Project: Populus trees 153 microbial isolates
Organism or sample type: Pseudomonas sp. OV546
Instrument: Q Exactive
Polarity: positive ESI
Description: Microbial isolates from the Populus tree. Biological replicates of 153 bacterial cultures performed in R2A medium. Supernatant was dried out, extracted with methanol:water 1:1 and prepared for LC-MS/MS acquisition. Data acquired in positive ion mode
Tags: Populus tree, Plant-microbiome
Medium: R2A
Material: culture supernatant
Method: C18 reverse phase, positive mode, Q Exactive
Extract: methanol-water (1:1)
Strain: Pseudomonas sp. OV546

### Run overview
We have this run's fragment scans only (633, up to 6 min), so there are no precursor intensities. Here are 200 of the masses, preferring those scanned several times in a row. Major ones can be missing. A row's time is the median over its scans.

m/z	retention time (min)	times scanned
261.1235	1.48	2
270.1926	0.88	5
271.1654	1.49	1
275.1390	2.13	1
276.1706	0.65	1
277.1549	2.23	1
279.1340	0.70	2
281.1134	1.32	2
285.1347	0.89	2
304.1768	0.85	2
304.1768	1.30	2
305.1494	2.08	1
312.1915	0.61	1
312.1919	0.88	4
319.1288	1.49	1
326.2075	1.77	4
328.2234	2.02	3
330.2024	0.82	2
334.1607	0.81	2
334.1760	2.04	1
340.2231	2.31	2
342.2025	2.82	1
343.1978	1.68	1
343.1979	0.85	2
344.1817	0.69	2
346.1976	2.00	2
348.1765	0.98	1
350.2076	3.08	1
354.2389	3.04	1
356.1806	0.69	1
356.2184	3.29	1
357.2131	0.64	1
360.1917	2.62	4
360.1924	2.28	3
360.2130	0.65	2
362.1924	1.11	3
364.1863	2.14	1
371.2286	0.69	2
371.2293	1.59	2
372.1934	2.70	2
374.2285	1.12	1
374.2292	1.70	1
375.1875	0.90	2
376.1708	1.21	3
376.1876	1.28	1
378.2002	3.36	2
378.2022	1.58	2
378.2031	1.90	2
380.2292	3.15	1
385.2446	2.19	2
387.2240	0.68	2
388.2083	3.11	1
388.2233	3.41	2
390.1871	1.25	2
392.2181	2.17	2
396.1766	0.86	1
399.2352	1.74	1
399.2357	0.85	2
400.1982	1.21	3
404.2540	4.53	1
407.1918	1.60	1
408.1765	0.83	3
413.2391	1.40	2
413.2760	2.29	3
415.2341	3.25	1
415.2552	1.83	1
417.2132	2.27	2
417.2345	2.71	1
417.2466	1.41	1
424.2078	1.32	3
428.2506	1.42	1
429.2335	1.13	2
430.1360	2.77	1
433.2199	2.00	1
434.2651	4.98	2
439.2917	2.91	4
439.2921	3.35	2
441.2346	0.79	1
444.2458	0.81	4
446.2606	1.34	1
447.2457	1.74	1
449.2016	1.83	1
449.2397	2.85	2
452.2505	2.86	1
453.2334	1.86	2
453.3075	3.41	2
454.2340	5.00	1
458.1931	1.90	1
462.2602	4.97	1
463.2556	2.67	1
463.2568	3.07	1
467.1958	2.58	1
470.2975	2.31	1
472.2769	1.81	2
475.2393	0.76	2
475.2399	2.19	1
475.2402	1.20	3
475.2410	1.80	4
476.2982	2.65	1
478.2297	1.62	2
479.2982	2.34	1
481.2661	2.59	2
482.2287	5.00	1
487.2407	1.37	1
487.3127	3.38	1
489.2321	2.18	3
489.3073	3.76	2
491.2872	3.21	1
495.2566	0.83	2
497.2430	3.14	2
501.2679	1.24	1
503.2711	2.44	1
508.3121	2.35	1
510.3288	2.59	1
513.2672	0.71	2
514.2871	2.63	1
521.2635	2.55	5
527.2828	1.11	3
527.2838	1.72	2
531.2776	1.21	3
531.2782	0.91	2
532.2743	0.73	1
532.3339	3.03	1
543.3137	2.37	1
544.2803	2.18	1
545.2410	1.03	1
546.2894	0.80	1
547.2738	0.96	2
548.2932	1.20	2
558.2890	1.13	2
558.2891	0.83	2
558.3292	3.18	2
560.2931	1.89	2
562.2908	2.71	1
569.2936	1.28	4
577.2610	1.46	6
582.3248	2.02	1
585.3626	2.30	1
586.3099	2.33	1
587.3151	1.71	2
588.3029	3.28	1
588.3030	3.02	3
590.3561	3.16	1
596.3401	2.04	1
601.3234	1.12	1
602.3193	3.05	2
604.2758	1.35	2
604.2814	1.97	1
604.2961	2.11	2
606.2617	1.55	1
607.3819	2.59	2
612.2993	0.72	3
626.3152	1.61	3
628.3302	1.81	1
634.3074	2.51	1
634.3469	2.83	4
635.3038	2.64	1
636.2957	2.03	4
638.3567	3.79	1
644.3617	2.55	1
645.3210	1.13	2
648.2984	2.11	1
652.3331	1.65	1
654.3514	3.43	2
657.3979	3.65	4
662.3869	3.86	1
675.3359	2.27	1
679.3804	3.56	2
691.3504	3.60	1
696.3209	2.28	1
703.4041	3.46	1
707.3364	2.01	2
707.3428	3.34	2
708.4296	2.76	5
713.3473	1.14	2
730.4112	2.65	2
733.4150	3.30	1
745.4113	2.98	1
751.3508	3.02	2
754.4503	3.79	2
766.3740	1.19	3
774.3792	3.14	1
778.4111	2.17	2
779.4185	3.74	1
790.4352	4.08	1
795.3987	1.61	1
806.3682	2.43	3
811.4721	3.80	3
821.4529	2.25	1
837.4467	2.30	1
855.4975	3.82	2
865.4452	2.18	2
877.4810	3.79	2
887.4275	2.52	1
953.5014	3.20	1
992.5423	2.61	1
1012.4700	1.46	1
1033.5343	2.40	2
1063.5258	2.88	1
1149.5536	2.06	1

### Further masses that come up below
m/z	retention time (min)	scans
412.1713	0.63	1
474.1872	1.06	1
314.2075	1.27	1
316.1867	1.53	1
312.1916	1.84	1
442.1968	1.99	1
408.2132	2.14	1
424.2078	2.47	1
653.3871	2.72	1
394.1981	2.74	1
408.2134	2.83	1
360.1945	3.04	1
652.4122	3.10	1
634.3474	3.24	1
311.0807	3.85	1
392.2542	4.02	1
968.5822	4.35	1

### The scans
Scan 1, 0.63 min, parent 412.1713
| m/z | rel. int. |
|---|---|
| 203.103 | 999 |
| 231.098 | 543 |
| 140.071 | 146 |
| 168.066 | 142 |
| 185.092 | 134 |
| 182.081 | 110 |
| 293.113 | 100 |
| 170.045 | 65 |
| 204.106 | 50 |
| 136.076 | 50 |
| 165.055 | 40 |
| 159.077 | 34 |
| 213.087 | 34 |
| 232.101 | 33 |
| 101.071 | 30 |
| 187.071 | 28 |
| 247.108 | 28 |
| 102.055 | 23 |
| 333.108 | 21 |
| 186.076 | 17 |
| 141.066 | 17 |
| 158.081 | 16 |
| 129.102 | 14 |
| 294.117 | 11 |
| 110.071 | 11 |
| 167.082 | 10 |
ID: Assigned product ions: 231.098 C9H15N2O5+, 203.103 C8H15N2O4+, 185.092 C8H13N2O3+, 182.081 C9H12NO3+, 168.066 C8H10NO3+, 140.071 C7H10NO2+. [M+H]+ of C18H25N3O8; a weak lead is Thr-Glu-Tyr, CC(O)C(N)C(=O)NC(CCC(=O)O)C(=O)NC(Cc1ccc(O)cc1)C(=O)O or something close to it.
Chance of each structure for C18H25N3O8 [M+H]+:
Thr-Glu-Tyr, CC(O)C(N)C(=O)NC(CCC(=O)O)C(=O)NC(Cc1ccc(O)cc1)C(=O)O: 25%
other: 75%

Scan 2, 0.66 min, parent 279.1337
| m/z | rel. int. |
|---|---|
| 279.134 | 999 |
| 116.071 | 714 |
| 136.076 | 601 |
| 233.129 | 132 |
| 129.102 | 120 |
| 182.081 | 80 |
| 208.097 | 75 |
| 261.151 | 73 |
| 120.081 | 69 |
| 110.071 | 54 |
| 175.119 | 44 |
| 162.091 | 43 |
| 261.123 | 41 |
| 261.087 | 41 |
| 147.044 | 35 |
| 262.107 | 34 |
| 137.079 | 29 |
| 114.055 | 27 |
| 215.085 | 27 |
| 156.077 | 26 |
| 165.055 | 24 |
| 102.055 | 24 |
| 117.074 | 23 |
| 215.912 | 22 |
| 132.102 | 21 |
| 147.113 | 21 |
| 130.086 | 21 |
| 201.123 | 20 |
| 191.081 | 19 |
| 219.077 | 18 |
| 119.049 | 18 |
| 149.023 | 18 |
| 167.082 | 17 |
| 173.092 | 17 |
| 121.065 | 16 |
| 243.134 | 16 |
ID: Losses from the precursor: CH2O2 to 233.129. Assigned product ions: 233.129 C13H17N2O2+, 208.097 C11H14NO3+, 182.081 C9H12NO3+, 116.071 C5H10NO2+. [M+H]+ of C14H18N2O4; a weak lead is prolyltyrosine, O=C(O)C(Cc1ccc(O)cc1)NC(=O)C1CCCN1 or something close to it.
Chance of each structure for C14H18N2O4 [M+H]+:
prolyltyrosine, O=C(O)C(Cc1ccc(O)cc1)NC(=O)C1CCCN1: 27%
other: 73%

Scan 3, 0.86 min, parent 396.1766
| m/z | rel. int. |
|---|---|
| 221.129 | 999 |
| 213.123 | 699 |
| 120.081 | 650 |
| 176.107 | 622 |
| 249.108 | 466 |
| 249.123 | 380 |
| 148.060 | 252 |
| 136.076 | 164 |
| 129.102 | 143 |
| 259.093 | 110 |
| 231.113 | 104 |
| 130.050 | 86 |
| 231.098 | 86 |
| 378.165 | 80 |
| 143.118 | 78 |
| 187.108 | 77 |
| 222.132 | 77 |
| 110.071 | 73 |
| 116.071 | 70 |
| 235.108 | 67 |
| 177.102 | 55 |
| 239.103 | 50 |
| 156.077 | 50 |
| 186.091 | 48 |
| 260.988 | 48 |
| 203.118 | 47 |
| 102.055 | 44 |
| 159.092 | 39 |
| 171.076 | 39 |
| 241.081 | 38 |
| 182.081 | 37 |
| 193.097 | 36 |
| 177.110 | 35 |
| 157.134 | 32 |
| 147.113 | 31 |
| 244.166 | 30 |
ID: Assigned ions: 249.108 C9H17N2O6+, 221.129 C12H17N2O2+, 213.123 C10H17N2O3+, 176.107 C11H14NO+. [M+H]+ of C18H25N3O7; a weak lead is Phe-Thr-Glu, CC(O)C(NC(=O)C(N)Cc1ccccc1)C(=O)NC(CCC(=O)O)C(=O)O or something close to it.
Chance of each structure for C18H25N3O7 [M+H]+:
Phe-Thr-Glu, CC(O)C(NC(=O)C(N)Cc1ccccc1)C(=O)NC(CCC(=O)O)C(=O)O: 35%
other: 65%

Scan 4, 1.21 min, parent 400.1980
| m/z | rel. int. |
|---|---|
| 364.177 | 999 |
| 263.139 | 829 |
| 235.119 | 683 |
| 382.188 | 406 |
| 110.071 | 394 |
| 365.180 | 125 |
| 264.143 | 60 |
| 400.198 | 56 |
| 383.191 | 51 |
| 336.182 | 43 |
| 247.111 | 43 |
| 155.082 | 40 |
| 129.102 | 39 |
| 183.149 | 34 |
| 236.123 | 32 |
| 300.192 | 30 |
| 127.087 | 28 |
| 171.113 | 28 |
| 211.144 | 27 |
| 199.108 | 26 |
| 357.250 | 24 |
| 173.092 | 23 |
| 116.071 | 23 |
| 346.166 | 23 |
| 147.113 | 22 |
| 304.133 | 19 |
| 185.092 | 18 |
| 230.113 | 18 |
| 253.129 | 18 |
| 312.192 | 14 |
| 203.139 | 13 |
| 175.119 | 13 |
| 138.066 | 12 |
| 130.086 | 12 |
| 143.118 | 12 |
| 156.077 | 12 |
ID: Losses from the precursor: H2O to 382.188, 2 H2O to 364.177. Assigned product ions: 382.188 C20H24N5O3+, 364.177 C20H22N5O2+, 263.139 C14H19N2O3+, 235.119 C11H15N4O2+. [M+H]+ of C20H25N5O4; a weak lead is NC(Cc1cnc[nH]1)C(=O)N1CCCC1C(=O)NC(Cc1ccccc1)C(=O)O or something close to it. Likely class: Polypeptides.

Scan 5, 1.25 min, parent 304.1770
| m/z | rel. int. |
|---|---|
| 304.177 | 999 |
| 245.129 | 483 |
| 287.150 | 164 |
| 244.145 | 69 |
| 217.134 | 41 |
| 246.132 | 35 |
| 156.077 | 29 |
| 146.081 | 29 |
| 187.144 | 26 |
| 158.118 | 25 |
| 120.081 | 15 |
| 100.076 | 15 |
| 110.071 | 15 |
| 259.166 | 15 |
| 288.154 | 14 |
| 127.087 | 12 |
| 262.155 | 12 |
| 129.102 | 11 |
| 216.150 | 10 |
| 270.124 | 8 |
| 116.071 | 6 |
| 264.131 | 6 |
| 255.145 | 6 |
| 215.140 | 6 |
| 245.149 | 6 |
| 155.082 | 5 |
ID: Losses from the precursor: NH3 to 287.150. Peaks explained: 287.150 C15H19N4O2+, 245.129 C14H17N2O2+, 244.145 C14H18N3O+, 217.134 C13H17N2O+, 187.144 C9H19N2O2+, 156.077 C6H10N3O2+. [M+H]+ of C15H21N5O2; a weak lead is N=C(N)NCCCC1NC(=O)C(Cc2ccccc2)NC1=O or something close to it.

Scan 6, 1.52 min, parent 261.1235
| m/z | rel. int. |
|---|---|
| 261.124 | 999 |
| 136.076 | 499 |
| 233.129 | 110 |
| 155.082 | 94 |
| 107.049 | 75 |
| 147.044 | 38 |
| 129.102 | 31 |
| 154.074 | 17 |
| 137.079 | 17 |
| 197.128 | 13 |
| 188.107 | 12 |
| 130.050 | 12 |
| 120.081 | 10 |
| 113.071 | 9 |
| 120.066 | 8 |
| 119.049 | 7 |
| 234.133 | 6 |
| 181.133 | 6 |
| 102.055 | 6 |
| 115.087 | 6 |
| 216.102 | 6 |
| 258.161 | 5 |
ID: Losses: CO (carbon monoxide) to 233.129. Diagnostic: 107.049 hydroxybenzyl. Tentative: cyclo(tyrosyl-prolyl) (C14H16N2O3, [M+H]+), OC1=NC(Cc2ccc(O)cc2)C(=O)N2CCCC12, or a close isomer.

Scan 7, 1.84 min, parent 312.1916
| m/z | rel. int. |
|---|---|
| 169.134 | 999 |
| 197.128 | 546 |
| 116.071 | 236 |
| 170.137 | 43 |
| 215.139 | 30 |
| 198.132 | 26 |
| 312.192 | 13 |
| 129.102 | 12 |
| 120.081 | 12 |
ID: Fragments: 197.128 C10H17N2O2+, 169.134 C9H17N2O+, 116.071 C5H10NO2+. [M+H]+ of C15H25N3O4; a weak lead is Pro-Val-Pro, CC(C)C(NC(=O)C1CCCN1)C(=O)N1CCCC1C(=O)O or something close to it. Likely class: Carboxylic acids and derivatives.
Chance of each structure for C15H25N3O4 [M+H]+:
Pro-Val-Pro, CC(C)C(NC(=O)C1CCCN1)C(=O)N1CCCC1C(=O)O: 30%
Val-pro-pro, CC(C)C(N)C(=O)N1CCCC1C(=O)N1CCCC1C(=O)O: 11%
other: 59%

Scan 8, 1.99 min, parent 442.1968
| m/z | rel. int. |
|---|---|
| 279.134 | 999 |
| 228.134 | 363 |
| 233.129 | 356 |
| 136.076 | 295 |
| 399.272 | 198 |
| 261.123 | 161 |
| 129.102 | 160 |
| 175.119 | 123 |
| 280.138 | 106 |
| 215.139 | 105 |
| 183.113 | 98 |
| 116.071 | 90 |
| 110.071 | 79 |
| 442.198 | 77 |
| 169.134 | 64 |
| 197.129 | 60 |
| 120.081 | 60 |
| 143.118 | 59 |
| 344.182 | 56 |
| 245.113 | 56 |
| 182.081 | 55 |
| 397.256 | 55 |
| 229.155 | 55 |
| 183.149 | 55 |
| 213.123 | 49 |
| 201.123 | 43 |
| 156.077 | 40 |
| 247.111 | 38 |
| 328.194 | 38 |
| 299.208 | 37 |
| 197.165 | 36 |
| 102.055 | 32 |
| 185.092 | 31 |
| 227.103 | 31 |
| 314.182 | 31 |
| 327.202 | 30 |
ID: Assigned product ions: 279.134 C14H19N2O4+, 261.123 C14H17N2O3+, 233.129 C13H17N2O2+, 228.134 C10H18N3O3+. [M+H]+ of C23H27N3O6; a weak lead is Pro-Tyr-Tyr, O=C(O)C(Cc1ccc(O)cc1)NC(=O)C(Cc1ccc(O)cc1)NC(=O)C1CCCN1 or something close to it.
Chance of each structure for C23H27N3O6 [M+H]+:
Pro-Tyr-Tyr, O=C(O)C(Cc1ccc(O)cc1)NC(=O)C(Cc1ccc(O)cc1)NC(=O)C1CCCN1: 38%
other: 62%

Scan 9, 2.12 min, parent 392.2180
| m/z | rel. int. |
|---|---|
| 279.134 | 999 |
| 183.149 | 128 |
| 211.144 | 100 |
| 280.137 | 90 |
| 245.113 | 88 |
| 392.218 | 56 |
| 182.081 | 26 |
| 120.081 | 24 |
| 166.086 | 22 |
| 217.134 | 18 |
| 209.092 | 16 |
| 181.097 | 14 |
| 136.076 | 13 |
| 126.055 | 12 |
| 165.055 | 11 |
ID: Fragment formulas: 279.134 C14H19N2O4+, 211.144 C11H19N2O2+, 183.149 C10H19N2O+. [M+H]+ of C20H29N3O5; a weak lead is Ile-Pro-Tyr, CCC(C)C(N)C(=O)N1CCCC1C(=O)NC(Cc1ccc(O)cc1)C(=O)O or something close to it.
Chance of each structure for C20H29N3O5 [M+H]+:
Ile-Pro-Tyr, CCC(C)C(N)C(=O)N1CCCC1C(=O)NC(Cc1ccc(O)cc1)C(=O)O: 16%
Leu-Pro-Tyr, CC(C)CC(N)C(=O)N1CCCC1C(=O)NC(Cc1ccc(O)cc1)C(=O)O: 11%
other: 73%

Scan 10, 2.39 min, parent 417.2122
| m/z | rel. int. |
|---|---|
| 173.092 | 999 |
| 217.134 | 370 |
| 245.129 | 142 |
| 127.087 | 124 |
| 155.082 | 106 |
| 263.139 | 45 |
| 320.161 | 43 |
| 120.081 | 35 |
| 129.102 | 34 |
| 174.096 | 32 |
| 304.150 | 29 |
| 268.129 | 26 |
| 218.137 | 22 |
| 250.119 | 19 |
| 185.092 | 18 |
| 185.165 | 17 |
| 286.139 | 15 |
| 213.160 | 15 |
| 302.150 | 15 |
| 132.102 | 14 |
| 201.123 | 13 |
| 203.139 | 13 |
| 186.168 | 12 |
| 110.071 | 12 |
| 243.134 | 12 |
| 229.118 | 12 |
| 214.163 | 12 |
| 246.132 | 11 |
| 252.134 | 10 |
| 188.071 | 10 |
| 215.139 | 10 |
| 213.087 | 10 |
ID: Assigned ions: 263.139 C14H19N2O3+, 245.129 C14H17N2O2+, 217.134 C13H17N2O+, 173.092 C7H13N2O3+, 155.082 C7H11N2O2+, 127.087 C6H11N2O+. [M+H]+ of C21H28N4O5; a weak lead is O=C(O)CNC(=O)C1CCCN1C(=O)C(Cc1ccccc1)NC(=O)C1CCCN1 or something close to it.

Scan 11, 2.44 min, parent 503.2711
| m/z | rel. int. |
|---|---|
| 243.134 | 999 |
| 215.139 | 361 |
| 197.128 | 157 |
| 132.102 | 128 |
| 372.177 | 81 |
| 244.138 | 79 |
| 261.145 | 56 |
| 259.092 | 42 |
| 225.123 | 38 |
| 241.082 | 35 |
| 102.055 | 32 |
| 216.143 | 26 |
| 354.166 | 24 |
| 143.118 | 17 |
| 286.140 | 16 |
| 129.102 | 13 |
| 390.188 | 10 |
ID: Assigned product ions: 372.177 C16H26N3O7+, 261.145 C11H21N2O5+, 243.134 C11H19N2O4+, 215.139 C10H19N2O3+, 197.128 C10H17N2O2+, 132.102 C6H14NO2+. [M+H]+ of C22H38N4O9; a weak lead is CC(C)CC(N)C(=O)NC(CCC(=O)O)C(=O)NC(CCC(=O)O)C(=O)NC(CC(C)C)C(=O)O or something close to it.
Chance of each structure for C22H38N4O9 [M+H]+:
CC(C)CC(N)C(=O)NC(CCC(=O)O)C(=O)NC(CCC(=O)O)C(=O)NC(CC(C)C)C(=O)O: 16%
other: 84%

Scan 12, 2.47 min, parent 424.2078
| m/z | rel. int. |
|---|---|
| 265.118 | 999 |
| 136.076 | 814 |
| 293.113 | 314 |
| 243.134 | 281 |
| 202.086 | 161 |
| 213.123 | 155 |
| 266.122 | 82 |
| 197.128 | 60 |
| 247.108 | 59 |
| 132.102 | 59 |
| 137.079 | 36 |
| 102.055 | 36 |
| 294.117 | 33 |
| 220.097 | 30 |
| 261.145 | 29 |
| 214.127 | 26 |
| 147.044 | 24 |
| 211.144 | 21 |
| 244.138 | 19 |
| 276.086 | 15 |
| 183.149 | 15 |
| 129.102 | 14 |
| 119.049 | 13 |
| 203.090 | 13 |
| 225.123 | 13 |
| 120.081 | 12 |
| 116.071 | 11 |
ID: Peaks explained: 293.113 C14H17N2O5+, 265.118 C13H17N2O4+. [M+H]+ of C20H29N3O7; a weak lead is Tyr-Leu-Glu, CC(C)CC(NC(=O)C(N)Cc1ccc(O)cc1)C(=O)NC(CCC(=O)O)C(=O)O or something close to it.

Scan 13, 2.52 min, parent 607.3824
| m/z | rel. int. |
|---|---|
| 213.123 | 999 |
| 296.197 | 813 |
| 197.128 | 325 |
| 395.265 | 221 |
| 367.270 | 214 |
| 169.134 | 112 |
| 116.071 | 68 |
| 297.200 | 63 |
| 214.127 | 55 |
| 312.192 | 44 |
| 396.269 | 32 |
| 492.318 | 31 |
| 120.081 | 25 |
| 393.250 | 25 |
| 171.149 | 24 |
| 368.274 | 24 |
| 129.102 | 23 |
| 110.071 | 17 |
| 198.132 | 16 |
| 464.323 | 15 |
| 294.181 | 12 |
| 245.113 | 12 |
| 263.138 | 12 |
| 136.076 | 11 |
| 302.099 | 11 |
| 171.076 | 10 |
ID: Assigned product ions: 296.197 C15H26N3O3+, 213.123 C10H17N2O3+, 197.128 C10H17N2O2+. [M+H]+ of C30H50N6O7; a weak lead is CC(C)C(NC(=O)C1CCCN1)C(=O)NC(C(=O)NC(C(=O)N1CCCC1C(=O)N1CCCC1C(=O)O)C(C)C)C(C)C or something close to it.

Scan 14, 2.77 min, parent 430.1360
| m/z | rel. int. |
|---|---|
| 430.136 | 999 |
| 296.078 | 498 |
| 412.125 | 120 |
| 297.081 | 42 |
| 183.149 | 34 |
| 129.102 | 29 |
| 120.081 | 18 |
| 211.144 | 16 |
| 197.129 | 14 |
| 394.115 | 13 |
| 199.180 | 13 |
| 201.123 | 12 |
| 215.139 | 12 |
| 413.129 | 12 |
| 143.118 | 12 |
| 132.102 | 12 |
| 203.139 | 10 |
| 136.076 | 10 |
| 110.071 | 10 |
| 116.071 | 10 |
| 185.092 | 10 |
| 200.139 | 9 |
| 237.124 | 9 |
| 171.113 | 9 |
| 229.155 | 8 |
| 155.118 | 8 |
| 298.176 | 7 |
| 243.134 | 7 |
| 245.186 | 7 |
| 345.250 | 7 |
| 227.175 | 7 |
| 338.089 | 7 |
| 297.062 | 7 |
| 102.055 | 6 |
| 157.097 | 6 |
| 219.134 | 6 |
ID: Losses from the precursor: H2O to 412.125. [M+H]+ of C19H19N5O7; best candidate, uncertain: O=c1[nH]c(=O)c2nc(-c3c[nH]c4ccccc34)c(=O)n(CC(O)C(O)C(O)CO)c2[nH]1.
Chance of each structure for C19H19N5O7 [M+H]+:
O=c1[nH]c(=O)c2nc(-c3c[nH]c4ccccc34)c(=O)n(CC(O)C(O)C(O)CO)c2[nH]1: 55%
other: 45%

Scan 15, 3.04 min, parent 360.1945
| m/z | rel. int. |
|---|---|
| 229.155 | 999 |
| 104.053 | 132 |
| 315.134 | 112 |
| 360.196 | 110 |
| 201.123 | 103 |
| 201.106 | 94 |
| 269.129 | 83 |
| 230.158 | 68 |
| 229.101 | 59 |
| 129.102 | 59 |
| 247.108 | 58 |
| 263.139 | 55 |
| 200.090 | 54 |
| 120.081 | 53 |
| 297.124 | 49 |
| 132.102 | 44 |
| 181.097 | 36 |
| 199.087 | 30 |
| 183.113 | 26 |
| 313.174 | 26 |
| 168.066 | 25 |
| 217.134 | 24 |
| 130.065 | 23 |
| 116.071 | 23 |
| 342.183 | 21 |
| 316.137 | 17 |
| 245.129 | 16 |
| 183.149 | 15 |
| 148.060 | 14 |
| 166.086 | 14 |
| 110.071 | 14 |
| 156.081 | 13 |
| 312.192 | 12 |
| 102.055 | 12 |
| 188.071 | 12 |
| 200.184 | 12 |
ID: Peaks explained: 263.139 C14H19N2O3+, 229.155 C11H21N2O3+, 229.101 C10H17N2O2S+, 201.123 C9H17N2O3+, 201.106 C9H17N2OS+, 104.053 C4H10NS+. [M+H]+ of C16H29N3O4S; a weak lead is Met-Pro-Ile, CCC(C)C(NC(=O)C1CCCN1C(=O)C(N)CCSC)C(=O)O or something close to it.

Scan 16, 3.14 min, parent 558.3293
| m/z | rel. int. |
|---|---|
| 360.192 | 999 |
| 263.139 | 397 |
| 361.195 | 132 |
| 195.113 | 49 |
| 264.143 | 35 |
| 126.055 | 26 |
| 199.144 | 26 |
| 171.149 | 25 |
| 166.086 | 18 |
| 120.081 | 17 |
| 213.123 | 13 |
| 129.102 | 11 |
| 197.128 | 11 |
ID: Peaks explained: 360.192 C19H26N3O4+, 263.139 C14H19N2O3+. Likely CC(C)C(N)C(=O)NC(C(=O)N1CCCC1C(=O)N1CCCC1C(=O)NC(Cc1ccccc1)C(=O)O)C(C)C or a close isomer (C29H43N5O6, [M+H]+).

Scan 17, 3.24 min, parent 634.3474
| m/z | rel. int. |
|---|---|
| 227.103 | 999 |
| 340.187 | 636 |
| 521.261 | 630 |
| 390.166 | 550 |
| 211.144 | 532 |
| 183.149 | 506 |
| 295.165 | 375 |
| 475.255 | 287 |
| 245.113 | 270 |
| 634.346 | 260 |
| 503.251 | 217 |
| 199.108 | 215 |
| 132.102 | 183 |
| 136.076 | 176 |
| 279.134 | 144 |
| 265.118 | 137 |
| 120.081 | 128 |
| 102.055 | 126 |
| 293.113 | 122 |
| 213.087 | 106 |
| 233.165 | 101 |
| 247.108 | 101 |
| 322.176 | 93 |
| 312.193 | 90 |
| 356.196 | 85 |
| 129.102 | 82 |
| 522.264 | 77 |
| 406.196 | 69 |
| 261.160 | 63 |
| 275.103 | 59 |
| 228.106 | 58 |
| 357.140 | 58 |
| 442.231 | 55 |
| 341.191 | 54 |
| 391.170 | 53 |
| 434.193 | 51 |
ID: Assigned product ions: 521.261 C25H37N4O8+, 340.187 C16H26N3O5+, 227.103 C10H15N2O4+. [M+H]+ of C31H47N5O9; a weak lead is CCC(C)C(NC(=O)C(Cc1ccc(O)cc1)NC(=O)C(CC(C)C)NC(=O)C1CCCN1C(=O)C(N)CCC(=O)O)C(=O)O or something close to it.

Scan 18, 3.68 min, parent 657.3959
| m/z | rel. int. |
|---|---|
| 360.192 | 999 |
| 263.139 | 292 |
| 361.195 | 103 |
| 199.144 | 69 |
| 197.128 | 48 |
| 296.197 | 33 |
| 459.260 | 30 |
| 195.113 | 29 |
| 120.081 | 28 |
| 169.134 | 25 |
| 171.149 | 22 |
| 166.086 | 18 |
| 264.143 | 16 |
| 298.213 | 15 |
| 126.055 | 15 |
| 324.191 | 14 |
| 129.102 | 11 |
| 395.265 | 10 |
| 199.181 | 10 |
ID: Peaks explained: 360.192 C19H26N3O4+, 263.139 C14H19N2O3+. Likely CC(C)C(N)C(=O)NC(C(=O)NC(C(=O)N1CCCC1C(=O)N1CCCC1C(=O)NC(Cc1ccccc1)C(=O)O)C(C)C)C(C)C or a close isomer (C34H52N6O7, [M+H]+).

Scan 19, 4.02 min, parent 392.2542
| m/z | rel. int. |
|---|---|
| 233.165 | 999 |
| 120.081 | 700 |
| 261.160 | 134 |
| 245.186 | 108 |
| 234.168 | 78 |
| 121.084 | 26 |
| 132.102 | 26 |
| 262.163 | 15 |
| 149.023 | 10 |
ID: Assigned ions: 261.160 C15H21N2O2+, 245.186 C12H25N2O3+, 233.165 C14H21N2O+. [M+H]+ of C21H33N3O4; a weak lead is Phe-Leu-Leu, CC(C)CC(NC(=O)C(CC(C)C)NC(=O)C(N)Cc1ccccc1)C(=O)O or something close to it.
Chance of each structure for C21H33N3O4 [M+H]+:
Phe-Leu-Leu, CC(C)CC(NC(=O)C(CC(C)C)NC(=O)C(N)Cc1ccccc1)C(=O)O: 34%
Phe-Leu-Ile, CCC(C)C(NC(=O)C(CC(C)C)NC(=O)C(N)Cc1ccccc1)C(=O)O: 14%
Phe-Ile-Leu, CCC(C)C(NC(=O)C(N)Cc1ccccc1)C(=O)NC(CC(C)C)C(=O)O: 8%
Phe-Ile-Ile, CCC(C)C(NC(=O)C(NC(=O)C(N)Cc1ccccc1)C(C)CC)C(=O)O: 5%
other: 39%

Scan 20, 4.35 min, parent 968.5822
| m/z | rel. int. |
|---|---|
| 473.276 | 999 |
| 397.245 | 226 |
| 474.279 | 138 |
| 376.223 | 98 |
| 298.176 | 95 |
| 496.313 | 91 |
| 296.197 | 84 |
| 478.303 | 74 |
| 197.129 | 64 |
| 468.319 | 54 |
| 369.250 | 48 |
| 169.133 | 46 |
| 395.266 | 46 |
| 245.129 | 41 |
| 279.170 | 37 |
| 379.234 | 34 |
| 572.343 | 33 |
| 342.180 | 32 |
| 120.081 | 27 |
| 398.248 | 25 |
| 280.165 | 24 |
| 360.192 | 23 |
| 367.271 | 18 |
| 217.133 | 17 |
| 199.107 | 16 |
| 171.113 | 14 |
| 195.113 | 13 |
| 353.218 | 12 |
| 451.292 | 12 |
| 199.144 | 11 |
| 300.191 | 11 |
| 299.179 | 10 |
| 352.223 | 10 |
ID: [M+H]+ of C49H77N9O11; a weak lead is CC(C)CC(NC(=O)C(Cc1ccccc1)NC(=O)C1CCCN1C(=O)C1CCCN1C(=O)C(NC(=O)C(NC(=O)C(NC(=O)C1CCCN1C(=O)C(N)C(C)O)C(C)C)C(C)C)C(C)C)C(=O)O or something close to it.
Chance of each structure for C49H77N9O11 [M+H]+:
CC(C)CC(NC(=O)C(Cc1ccccc1)NC(=O)C1CCCN1C(=O)C1CCCN1C(=O)C(NC(=O)C(NC(=O)C(NC(=O)C1CCCN1C(=O)C(N)C(C)O)C(C)C)C(C)C)C(C)C)C(=O)O: 38%
other: 62%

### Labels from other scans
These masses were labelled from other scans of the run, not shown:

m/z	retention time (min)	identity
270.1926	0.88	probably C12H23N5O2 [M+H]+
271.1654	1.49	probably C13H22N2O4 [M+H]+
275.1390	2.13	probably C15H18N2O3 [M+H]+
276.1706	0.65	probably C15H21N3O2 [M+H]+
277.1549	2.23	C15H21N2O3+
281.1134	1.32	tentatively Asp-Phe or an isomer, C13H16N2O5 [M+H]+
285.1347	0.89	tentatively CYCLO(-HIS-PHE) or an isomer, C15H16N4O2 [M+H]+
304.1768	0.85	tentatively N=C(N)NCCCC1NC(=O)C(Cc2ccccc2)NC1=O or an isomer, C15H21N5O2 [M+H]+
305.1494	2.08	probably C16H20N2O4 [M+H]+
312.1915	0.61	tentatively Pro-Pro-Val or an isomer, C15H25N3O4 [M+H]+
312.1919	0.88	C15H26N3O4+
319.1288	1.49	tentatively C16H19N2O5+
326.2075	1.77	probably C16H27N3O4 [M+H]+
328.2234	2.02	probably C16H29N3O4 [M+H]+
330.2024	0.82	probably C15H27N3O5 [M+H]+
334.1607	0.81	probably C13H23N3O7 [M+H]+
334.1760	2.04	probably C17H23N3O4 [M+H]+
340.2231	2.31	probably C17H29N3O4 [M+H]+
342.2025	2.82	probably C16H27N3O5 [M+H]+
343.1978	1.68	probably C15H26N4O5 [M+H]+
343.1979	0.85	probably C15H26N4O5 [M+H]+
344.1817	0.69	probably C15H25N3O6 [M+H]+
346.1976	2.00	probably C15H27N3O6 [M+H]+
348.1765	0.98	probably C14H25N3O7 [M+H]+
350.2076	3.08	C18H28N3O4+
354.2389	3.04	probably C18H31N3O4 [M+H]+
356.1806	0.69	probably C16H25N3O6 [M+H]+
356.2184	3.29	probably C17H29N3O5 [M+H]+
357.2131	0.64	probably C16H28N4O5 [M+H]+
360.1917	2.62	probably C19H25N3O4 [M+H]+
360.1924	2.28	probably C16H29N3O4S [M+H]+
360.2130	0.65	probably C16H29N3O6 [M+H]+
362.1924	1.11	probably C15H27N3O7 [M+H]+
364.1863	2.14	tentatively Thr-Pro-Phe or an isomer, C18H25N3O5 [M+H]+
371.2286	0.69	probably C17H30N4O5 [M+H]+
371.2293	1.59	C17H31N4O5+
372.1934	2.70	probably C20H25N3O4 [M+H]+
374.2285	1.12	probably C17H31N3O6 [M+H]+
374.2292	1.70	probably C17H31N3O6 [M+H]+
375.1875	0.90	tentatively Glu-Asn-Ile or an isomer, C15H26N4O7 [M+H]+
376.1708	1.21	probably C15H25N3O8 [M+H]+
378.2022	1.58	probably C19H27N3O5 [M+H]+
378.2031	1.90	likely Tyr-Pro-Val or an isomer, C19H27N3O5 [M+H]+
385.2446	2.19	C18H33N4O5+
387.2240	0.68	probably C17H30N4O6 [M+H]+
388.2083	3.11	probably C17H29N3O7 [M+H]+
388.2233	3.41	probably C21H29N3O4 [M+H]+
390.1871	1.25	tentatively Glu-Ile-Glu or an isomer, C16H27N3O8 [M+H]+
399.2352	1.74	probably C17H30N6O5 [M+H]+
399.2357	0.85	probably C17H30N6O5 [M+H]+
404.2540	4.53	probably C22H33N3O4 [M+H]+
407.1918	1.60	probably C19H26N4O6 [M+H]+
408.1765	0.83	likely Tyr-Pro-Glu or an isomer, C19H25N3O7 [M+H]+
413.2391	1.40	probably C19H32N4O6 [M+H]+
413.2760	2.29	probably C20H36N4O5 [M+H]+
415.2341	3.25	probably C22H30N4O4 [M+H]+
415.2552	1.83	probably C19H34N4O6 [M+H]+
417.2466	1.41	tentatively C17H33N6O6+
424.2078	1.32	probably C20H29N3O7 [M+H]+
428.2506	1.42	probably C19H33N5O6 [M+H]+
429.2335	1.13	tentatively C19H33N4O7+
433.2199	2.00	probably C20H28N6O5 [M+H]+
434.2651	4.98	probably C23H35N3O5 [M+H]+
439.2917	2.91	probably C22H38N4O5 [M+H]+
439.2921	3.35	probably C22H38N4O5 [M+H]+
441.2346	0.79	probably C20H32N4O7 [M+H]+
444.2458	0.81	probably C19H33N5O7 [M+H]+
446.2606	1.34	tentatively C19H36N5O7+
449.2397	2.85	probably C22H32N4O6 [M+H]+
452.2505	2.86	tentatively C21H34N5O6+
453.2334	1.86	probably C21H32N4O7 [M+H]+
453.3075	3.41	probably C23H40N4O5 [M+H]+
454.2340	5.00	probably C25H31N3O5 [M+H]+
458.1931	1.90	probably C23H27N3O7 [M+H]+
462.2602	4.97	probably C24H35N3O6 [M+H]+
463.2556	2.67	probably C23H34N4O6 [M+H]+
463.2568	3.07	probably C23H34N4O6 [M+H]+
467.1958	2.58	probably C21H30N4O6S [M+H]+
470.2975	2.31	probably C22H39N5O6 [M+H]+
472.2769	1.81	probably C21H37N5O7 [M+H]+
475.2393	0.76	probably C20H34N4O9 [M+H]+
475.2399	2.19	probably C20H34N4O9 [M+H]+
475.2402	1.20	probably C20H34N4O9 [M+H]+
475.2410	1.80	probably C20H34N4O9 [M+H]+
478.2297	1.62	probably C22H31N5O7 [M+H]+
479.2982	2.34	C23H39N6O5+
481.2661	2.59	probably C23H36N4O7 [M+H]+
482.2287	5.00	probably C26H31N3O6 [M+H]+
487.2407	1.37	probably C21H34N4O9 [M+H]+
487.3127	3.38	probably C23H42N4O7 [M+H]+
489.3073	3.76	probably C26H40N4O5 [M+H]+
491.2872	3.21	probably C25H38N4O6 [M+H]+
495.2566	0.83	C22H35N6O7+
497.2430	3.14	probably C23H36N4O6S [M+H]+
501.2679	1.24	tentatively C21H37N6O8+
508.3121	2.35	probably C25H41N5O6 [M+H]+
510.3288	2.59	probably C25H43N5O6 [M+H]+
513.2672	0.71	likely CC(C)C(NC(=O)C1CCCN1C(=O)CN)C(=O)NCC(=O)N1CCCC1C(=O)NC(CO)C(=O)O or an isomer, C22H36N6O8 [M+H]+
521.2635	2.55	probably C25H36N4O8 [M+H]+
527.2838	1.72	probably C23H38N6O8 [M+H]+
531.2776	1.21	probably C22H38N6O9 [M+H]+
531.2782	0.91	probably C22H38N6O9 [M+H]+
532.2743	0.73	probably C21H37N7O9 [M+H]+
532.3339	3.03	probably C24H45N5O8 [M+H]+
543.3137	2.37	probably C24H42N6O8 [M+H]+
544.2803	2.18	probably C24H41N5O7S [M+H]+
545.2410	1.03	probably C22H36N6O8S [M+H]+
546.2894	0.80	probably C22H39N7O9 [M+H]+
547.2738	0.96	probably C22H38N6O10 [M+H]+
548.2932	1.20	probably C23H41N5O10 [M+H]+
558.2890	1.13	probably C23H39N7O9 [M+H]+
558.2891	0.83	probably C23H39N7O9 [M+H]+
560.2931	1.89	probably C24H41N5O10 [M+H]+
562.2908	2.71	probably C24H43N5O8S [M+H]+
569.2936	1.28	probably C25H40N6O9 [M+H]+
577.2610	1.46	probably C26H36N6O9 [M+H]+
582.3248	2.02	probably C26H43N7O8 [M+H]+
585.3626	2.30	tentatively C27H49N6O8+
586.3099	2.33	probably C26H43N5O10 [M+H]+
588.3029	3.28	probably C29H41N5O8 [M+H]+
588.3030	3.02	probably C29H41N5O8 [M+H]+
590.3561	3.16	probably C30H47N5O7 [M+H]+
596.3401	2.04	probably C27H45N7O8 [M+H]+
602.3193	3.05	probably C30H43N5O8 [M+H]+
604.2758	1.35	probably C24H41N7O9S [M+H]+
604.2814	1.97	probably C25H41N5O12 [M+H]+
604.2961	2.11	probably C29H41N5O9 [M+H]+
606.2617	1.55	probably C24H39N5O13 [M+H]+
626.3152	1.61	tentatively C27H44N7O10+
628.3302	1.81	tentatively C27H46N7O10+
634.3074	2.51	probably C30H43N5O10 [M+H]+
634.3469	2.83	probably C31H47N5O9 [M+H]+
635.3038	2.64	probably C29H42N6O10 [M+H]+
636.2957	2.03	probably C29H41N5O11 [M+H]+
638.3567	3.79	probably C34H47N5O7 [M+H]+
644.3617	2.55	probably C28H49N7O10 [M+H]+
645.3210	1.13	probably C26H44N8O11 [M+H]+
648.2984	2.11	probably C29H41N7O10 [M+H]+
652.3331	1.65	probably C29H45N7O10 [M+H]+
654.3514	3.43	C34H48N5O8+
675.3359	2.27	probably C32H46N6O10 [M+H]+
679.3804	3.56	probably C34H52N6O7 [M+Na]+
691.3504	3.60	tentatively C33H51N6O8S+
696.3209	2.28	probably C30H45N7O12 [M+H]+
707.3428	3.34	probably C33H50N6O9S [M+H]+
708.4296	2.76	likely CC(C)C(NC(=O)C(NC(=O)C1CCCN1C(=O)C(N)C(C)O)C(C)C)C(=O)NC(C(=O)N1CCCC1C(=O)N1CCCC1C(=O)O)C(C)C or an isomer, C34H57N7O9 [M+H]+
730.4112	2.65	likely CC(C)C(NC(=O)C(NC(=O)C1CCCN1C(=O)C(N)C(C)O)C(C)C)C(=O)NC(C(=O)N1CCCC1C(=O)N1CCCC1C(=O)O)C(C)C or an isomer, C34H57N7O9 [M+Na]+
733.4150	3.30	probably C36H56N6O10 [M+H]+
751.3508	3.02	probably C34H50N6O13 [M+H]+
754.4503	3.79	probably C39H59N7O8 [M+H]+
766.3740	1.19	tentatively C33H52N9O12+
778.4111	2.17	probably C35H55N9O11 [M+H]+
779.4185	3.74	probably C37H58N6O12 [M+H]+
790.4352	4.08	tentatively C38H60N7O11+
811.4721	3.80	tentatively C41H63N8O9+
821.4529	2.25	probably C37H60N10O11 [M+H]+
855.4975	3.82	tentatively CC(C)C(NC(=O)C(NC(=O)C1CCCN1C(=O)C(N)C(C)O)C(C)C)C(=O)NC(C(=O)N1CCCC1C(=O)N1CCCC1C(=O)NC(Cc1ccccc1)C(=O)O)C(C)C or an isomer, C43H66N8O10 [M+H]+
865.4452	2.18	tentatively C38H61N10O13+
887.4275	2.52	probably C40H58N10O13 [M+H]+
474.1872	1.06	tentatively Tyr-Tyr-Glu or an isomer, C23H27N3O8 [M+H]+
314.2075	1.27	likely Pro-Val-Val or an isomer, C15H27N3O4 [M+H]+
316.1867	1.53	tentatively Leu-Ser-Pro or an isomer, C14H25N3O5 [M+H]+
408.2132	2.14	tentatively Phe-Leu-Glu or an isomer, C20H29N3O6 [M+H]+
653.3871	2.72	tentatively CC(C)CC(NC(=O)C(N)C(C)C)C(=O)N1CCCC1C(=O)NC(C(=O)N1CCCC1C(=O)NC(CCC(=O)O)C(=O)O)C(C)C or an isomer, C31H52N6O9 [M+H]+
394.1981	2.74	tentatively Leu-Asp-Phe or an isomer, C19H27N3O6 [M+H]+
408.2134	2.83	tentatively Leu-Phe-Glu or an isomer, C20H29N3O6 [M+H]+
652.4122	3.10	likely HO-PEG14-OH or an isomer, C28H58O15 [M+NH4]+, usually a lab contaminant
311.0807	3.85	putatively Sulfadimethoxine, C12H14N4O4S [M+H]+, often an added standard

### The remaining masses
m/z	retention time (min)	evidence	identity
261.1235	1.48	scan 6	tentatively cyclo(tyrosyl-prolyl) or an isomer, C14H16N2O3 [M+H]+
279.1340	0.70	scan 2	tentatively prolyltyrosine or an isomer, C14H18N2O4 [M+H]+
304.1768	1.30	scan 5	tentatively N=C(N)NCCCC1NC(=O)C(Cc2ccccc2)NC1=O or an isomer, C15H21N5O2 [M+H]+
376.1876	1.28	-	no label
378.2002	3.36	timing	probably [M+Na]+ of the molecule that gives 356.2184 (C17H29N3O5)
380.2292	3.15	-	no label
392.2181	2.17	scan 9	tentatively Ile-Pro-Tyr or an isomer, C20H29N3O5 [M+H]+
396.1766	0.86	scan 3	tentatively Phe-Thr-Glu or an isomer, C18H25N3O7 [M+H]+
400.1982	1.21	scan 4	tentatively NC(Cc1cnc[nH]1)C(=O)N1CCCC1C(=O)NC(Cc1ccccc1)C(=O)O or an isomer, C20H25N5O4 [M+H]+
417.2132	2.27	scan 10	tentatively O=C(O)CNC(=O)C1CCCN1C(=O)C(Cc1ccccc1)NC(=O)C1CCCN1 or an isomer, C21H28N4O5 [M+H]+
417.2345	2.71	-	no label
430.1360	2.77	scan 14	tentatively O=c1[nH]c(=O)c2nc(-c3c[nH]c4ccccc34)c(=O)n(CC(O)C(O)C(O)CO)c2[nH]1, C19H19N5O7 [M+H]+
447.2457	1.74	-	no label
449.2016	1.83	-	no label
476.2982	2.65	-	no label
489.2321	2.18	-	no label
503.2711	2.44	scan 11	tentatively CC(C)CC(N)C(=O)NC(CCC(=O)O)C(=O)NC(CCC(=O)O)C(=O)NC(CC(C)C)C(=O)O or an isomer, C22H38N4O9 [M+H]+
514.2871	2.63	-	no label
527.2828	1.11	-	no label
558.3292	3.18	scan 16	likely CC(C)C(N)C(=O)NC(C(=O)N1CCCC1C(=O)N1CCCC1C(=O)NC(Cc1ccccc1)C(=O)O)C(C)C or an isomer, C29H43N5O6 [M+H]+
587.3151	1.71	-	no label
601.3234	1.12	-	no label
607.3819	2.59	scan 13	tentatively CC(C)C(NC(=O)C1CCCN1)C(=O)NC(C(=O)NC(C(=O)N1CCCC1C(=O)N1CCCC1C(=O)O)C(C)C)C(C)C or an isomer, C30H50N6O7 [M+H]+
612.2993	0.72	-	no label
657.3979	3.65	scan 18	likely CC(C)C(N)C(=O)NC(C(=O)NC(C(=O)N1CCCC1C(=O)N1CCCC1C(=O)NC(Cc1ccccc1)C(=O)O)C(C)C)C(C)C or an isomer, C34H52N6O7 [M+H]+
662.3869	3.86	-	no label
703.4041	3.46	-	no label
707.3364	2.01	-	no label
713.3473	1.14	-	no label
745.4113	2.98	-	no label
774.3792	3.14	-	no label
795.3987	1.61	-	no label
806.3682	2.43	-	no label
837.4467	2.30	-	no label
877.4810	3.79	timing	probably [M+Na]+ of the molecule that gives 855.4975 (C43H66N8O10)
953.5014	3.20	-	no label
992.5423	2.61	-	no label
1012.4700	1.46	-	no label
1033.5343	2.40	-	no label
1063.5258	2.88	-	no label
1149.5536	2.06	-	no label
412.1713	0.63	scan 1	tentatively Thr-Glu-Tyr or an isomer, C18H25N3O8 [M+H]+
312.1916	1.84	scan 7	tentatively Pro-Val-Pro or an isomer, C15H25N3O4 [M+H]+
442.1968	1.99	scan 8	tentatively Pro-Tyr-Tyr or an isomer, C23H27N3O6 [M+H]+
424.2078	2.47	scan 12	tentatively Tyr-Leu-Glu or an isomer, C20H29N3O7 [M+H]+
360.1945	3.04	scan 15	tentatively Met-Pro-Ile or an isomer, C16H29N3O4S [M+H]+
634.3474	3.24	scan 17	tentatively CCC(C)C(NC(=O)C(Cc1ccc(O)cc1)NC(=O)C(CC(C)C)NC(=O)C1CCCN1C(=O)C(N)CCC(=O)O)C(=O)O or an isomer, C31H47N5O9 [M+H]+
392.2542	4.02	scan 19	tentatively Phe-Leu-Leu or an isomer, C21H33N3O4 [M+H]+
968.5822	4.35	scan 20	tentatively CC(C)CC(NC(=O)C(Cc1ccccc1)NC(=O)C1CCCN1C(=O)C1CCCN1C(=O)C(NC(=O)C(NC(=O)C(NC(=O)C1CCCN1C(=O)C(N)C(C)O)C(C)C)C(C)C)C(C)C)C(=O)O or an isomer, C49H77N9O11 [M+H]+

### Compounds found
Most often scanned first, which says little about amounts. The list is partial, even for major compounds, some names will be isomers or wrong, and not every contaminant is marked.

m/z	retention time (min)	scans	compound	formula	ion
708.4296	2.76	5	likely CC(C)C(NC(=O)C(NC(=O)C1CCCN1C(=O)C(N)C(C)O)C(C)C)C(=O)NC(C(=O)N1CCCC1C(=O)N1CCCC1C(=O)O)C(C)C or an isomer	C34H57N7O9	[M+H]+
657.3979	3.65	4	likely CC(C)C(N)C(=O)NC(C(=O)NC(C(=O)N1CCCC1C(=O)N1CCCC1C(=O)NC(Cc1ccccc1)C(=O)O)C(C)C)C(C)C or an isomer	C34H52N6O7	[M+H]+
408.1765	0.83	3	likely Tyr-Pro-Glu or an isomer	C19H25N3O7	[M+H]+
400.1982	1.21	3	tentatively NC(Cc1cnc[nH]1)C(=O)N1CCCC1C(=O)NC(Cc1ccccc1)C(=O)O or an isomer	C20H25N5O4	[M+H]+
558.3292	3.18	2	likely CC(C)C(N)C(=O)NC(C(=O)N1CCCC1C(=O)N1CCCC1C(=O)NC(Cc1ccccc1)C(=O)O)C(C)C or an isomer	C29H43N5O6	[M+H]+
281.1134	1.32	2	tentatively Asp-Phe or an isomer	C13H16N2O5	[M+H]+
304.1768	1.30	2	tentatively N=C(N)NCCCC1NC(=O)C(Cc2ccccc2)NC1=O or an isomer	C15H21N5O2	[M+H]+
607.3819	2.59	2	tentatively CC(C)C(NC(=O)C1CCCN1)C(=O)NC(C(=O)NC(C(=O)N1CCCC1C(=O)N1CCCC1C(=O)O)C(C)C)C(C)C or an isomer	C30H50N6O7	[M+H]+
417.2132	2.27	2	tentatively O=C(O)CNC(=O)C1CCCN1C(=O)C(Cc1ccccc1)NC(=O)C1CCCN1 or an isomer	C21H28N4O5	[M+H]+
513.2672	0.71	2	likely CC(C)C(NC(=O)C1CCCN1C(=O)CN)C(=O)NCC(=O)N1CCCC1C(=O)NC(CO)C(=O)O or an isomer	C22H36N6O8	[M+H]+
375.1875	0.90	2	tentatively Glu-Asn-Ile or an isomer	C15H26N4O7	[M+H]+
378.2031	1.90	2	likely Tyr-Pro-Val or an isomer	C19H27N3O5	[M+H]+
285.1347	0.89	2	tentatively CYCLO(-HIS-PHE) or an isomer	C15H16N4O2	[M+H]+
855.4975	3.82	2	tentatively CC(C)C(NC(=O)C(NC(=O)C1CCCN1C(=O)C(N)C(C)O)C(C)C)C(=O)NC(C(=O)N1CCCC1C(=O)N1CCCC1C(=O)NC(Cc1ccccc1)C(=O)O)C(C)C or an isomer	C43H66N8O10	[M+H]+
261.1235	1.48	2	tentatively cyclo(tyrosyl-prolyl) or an isomer	C14H16N2O3	[M+H]+
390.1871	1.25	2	tentatively Glu-Ile-Glu or an isomer	C16H27N3O8	[M+H]+
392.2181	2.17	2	tentatively Ile-Pro-Tyr or an isomer	C20H29N3O5	[M+H]+
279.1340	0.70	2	tentatively prolyltyrosine or an isomer	C14H18N2O4	[M+H]+
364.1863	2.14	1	tentatively Thr-Pro-Phe or an isomer	C18H25N3O5	[M+H]+
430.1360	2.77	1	tentatively O=c1[nH]c(=O)c2nc(-c3c[nH]c4ccccc34)c(=O)n(CC(O)C(O)C(O)CO)c2[nH]1	C19H19N5O7	[M+H]+
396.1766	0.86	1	tentatively Phe-Thr-Glu or an isomer	C18H25N3O7	[M+H]+
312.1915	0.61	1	tentatively Pro-Pro-Val or an isomer	C15H25N3O4	[M+H]+
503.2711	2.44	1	tentatively CC(C)CC(N)C(=O)NC(CCC(=O)O)C(=O)NC(CCC(=O)O)C(=O)NC(CC(C)C)C(=O)O or an isomer	C22H38N4O9	[M+H]+
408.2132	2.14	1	tentatively Phe-Leu-Glu or an isomer	C20H29N3O6	[M+H]+
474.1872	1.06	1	tentatively Tyr-Tyr-Glu or an isomer	C23H27N3O8	[M+H]+
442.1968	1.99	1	tentatively Pro-Tyr-Tyr or an isomer	C23H27N3O6	[M+H]+
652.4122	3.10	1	likely HO-PEG14-OH or an isomer, usually a lab contaminant	C28H58O15	[M+NH4]+
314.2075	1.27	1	likely Pro-Val-Val or an isomer	C15H27N3O4	[M+H]+
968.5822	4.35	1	tentatively CC(C)CC(NC(=O)C(Cc1ccccc1)NC(=O)C1CCCN1C(=O)C1CCCN1C(=O)C(NC(=O)C(NC(=O)C(NC(=O)C1CCCN1C(=O)C(N)C(C)O)C(C)C)C(C)C)C(C)C)C(=O)O or an isomer	C49H77N9O11	[M+H]+
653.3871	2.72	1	tentatively CC(C)CC(NC(=O)C(N)C(C)C)C(=O)N1CCCC1C(=O)NC(C(=O)N1CCCC1C(=O)NC(CCC(=O)O)C(=O)O)C(C)C or an isomer	C31H52N6O9	[M+H]+
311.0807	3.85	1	putatively Sulfadimethoxine, often an added standard	C12H14N4O4S	[M+H]+
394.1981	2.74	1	tentatively Leu-Asp-Phe or an isomer	C19H27N3O6	[M+H]+
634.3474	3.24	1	tentatively CCC(C)C(NC(=O)C(Cc1ccc(O)cc1)NC(=O)C(CC(C)C)NC(=O)C1CCCN1C(=O)C(N)CCC(=O)O)C(=O)O or an isomer	C31H47N5O9	[M+H]+
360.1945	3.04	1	tentatively Met-Pro-Ile or an isomer	C16H29N3O4S	[M+H]+
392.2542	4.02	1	tentatively Phe-Leu-Leu or an isomer	C21H33N3O4	[M+H]+
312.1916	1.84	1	tentatively Pro-Val-Pro or an isomer	C15H25N3O4	[M+H]+
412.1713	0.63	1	tentatively Thr-Glu-Tyr or an isomer	C18H25N3O8	[M+H]+
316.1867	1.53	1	tentatively Leu-Ser-Pro or an isomer	C14H25N3O5	[M+H]+
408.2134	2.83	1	tentatively Leu-Phe-Glu or an isomer	C20H29N3O6	[M+H]+
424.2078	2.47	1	tentatively Tyr-Leu-Glu or an isomer	C20H29N3O7	[M+H]+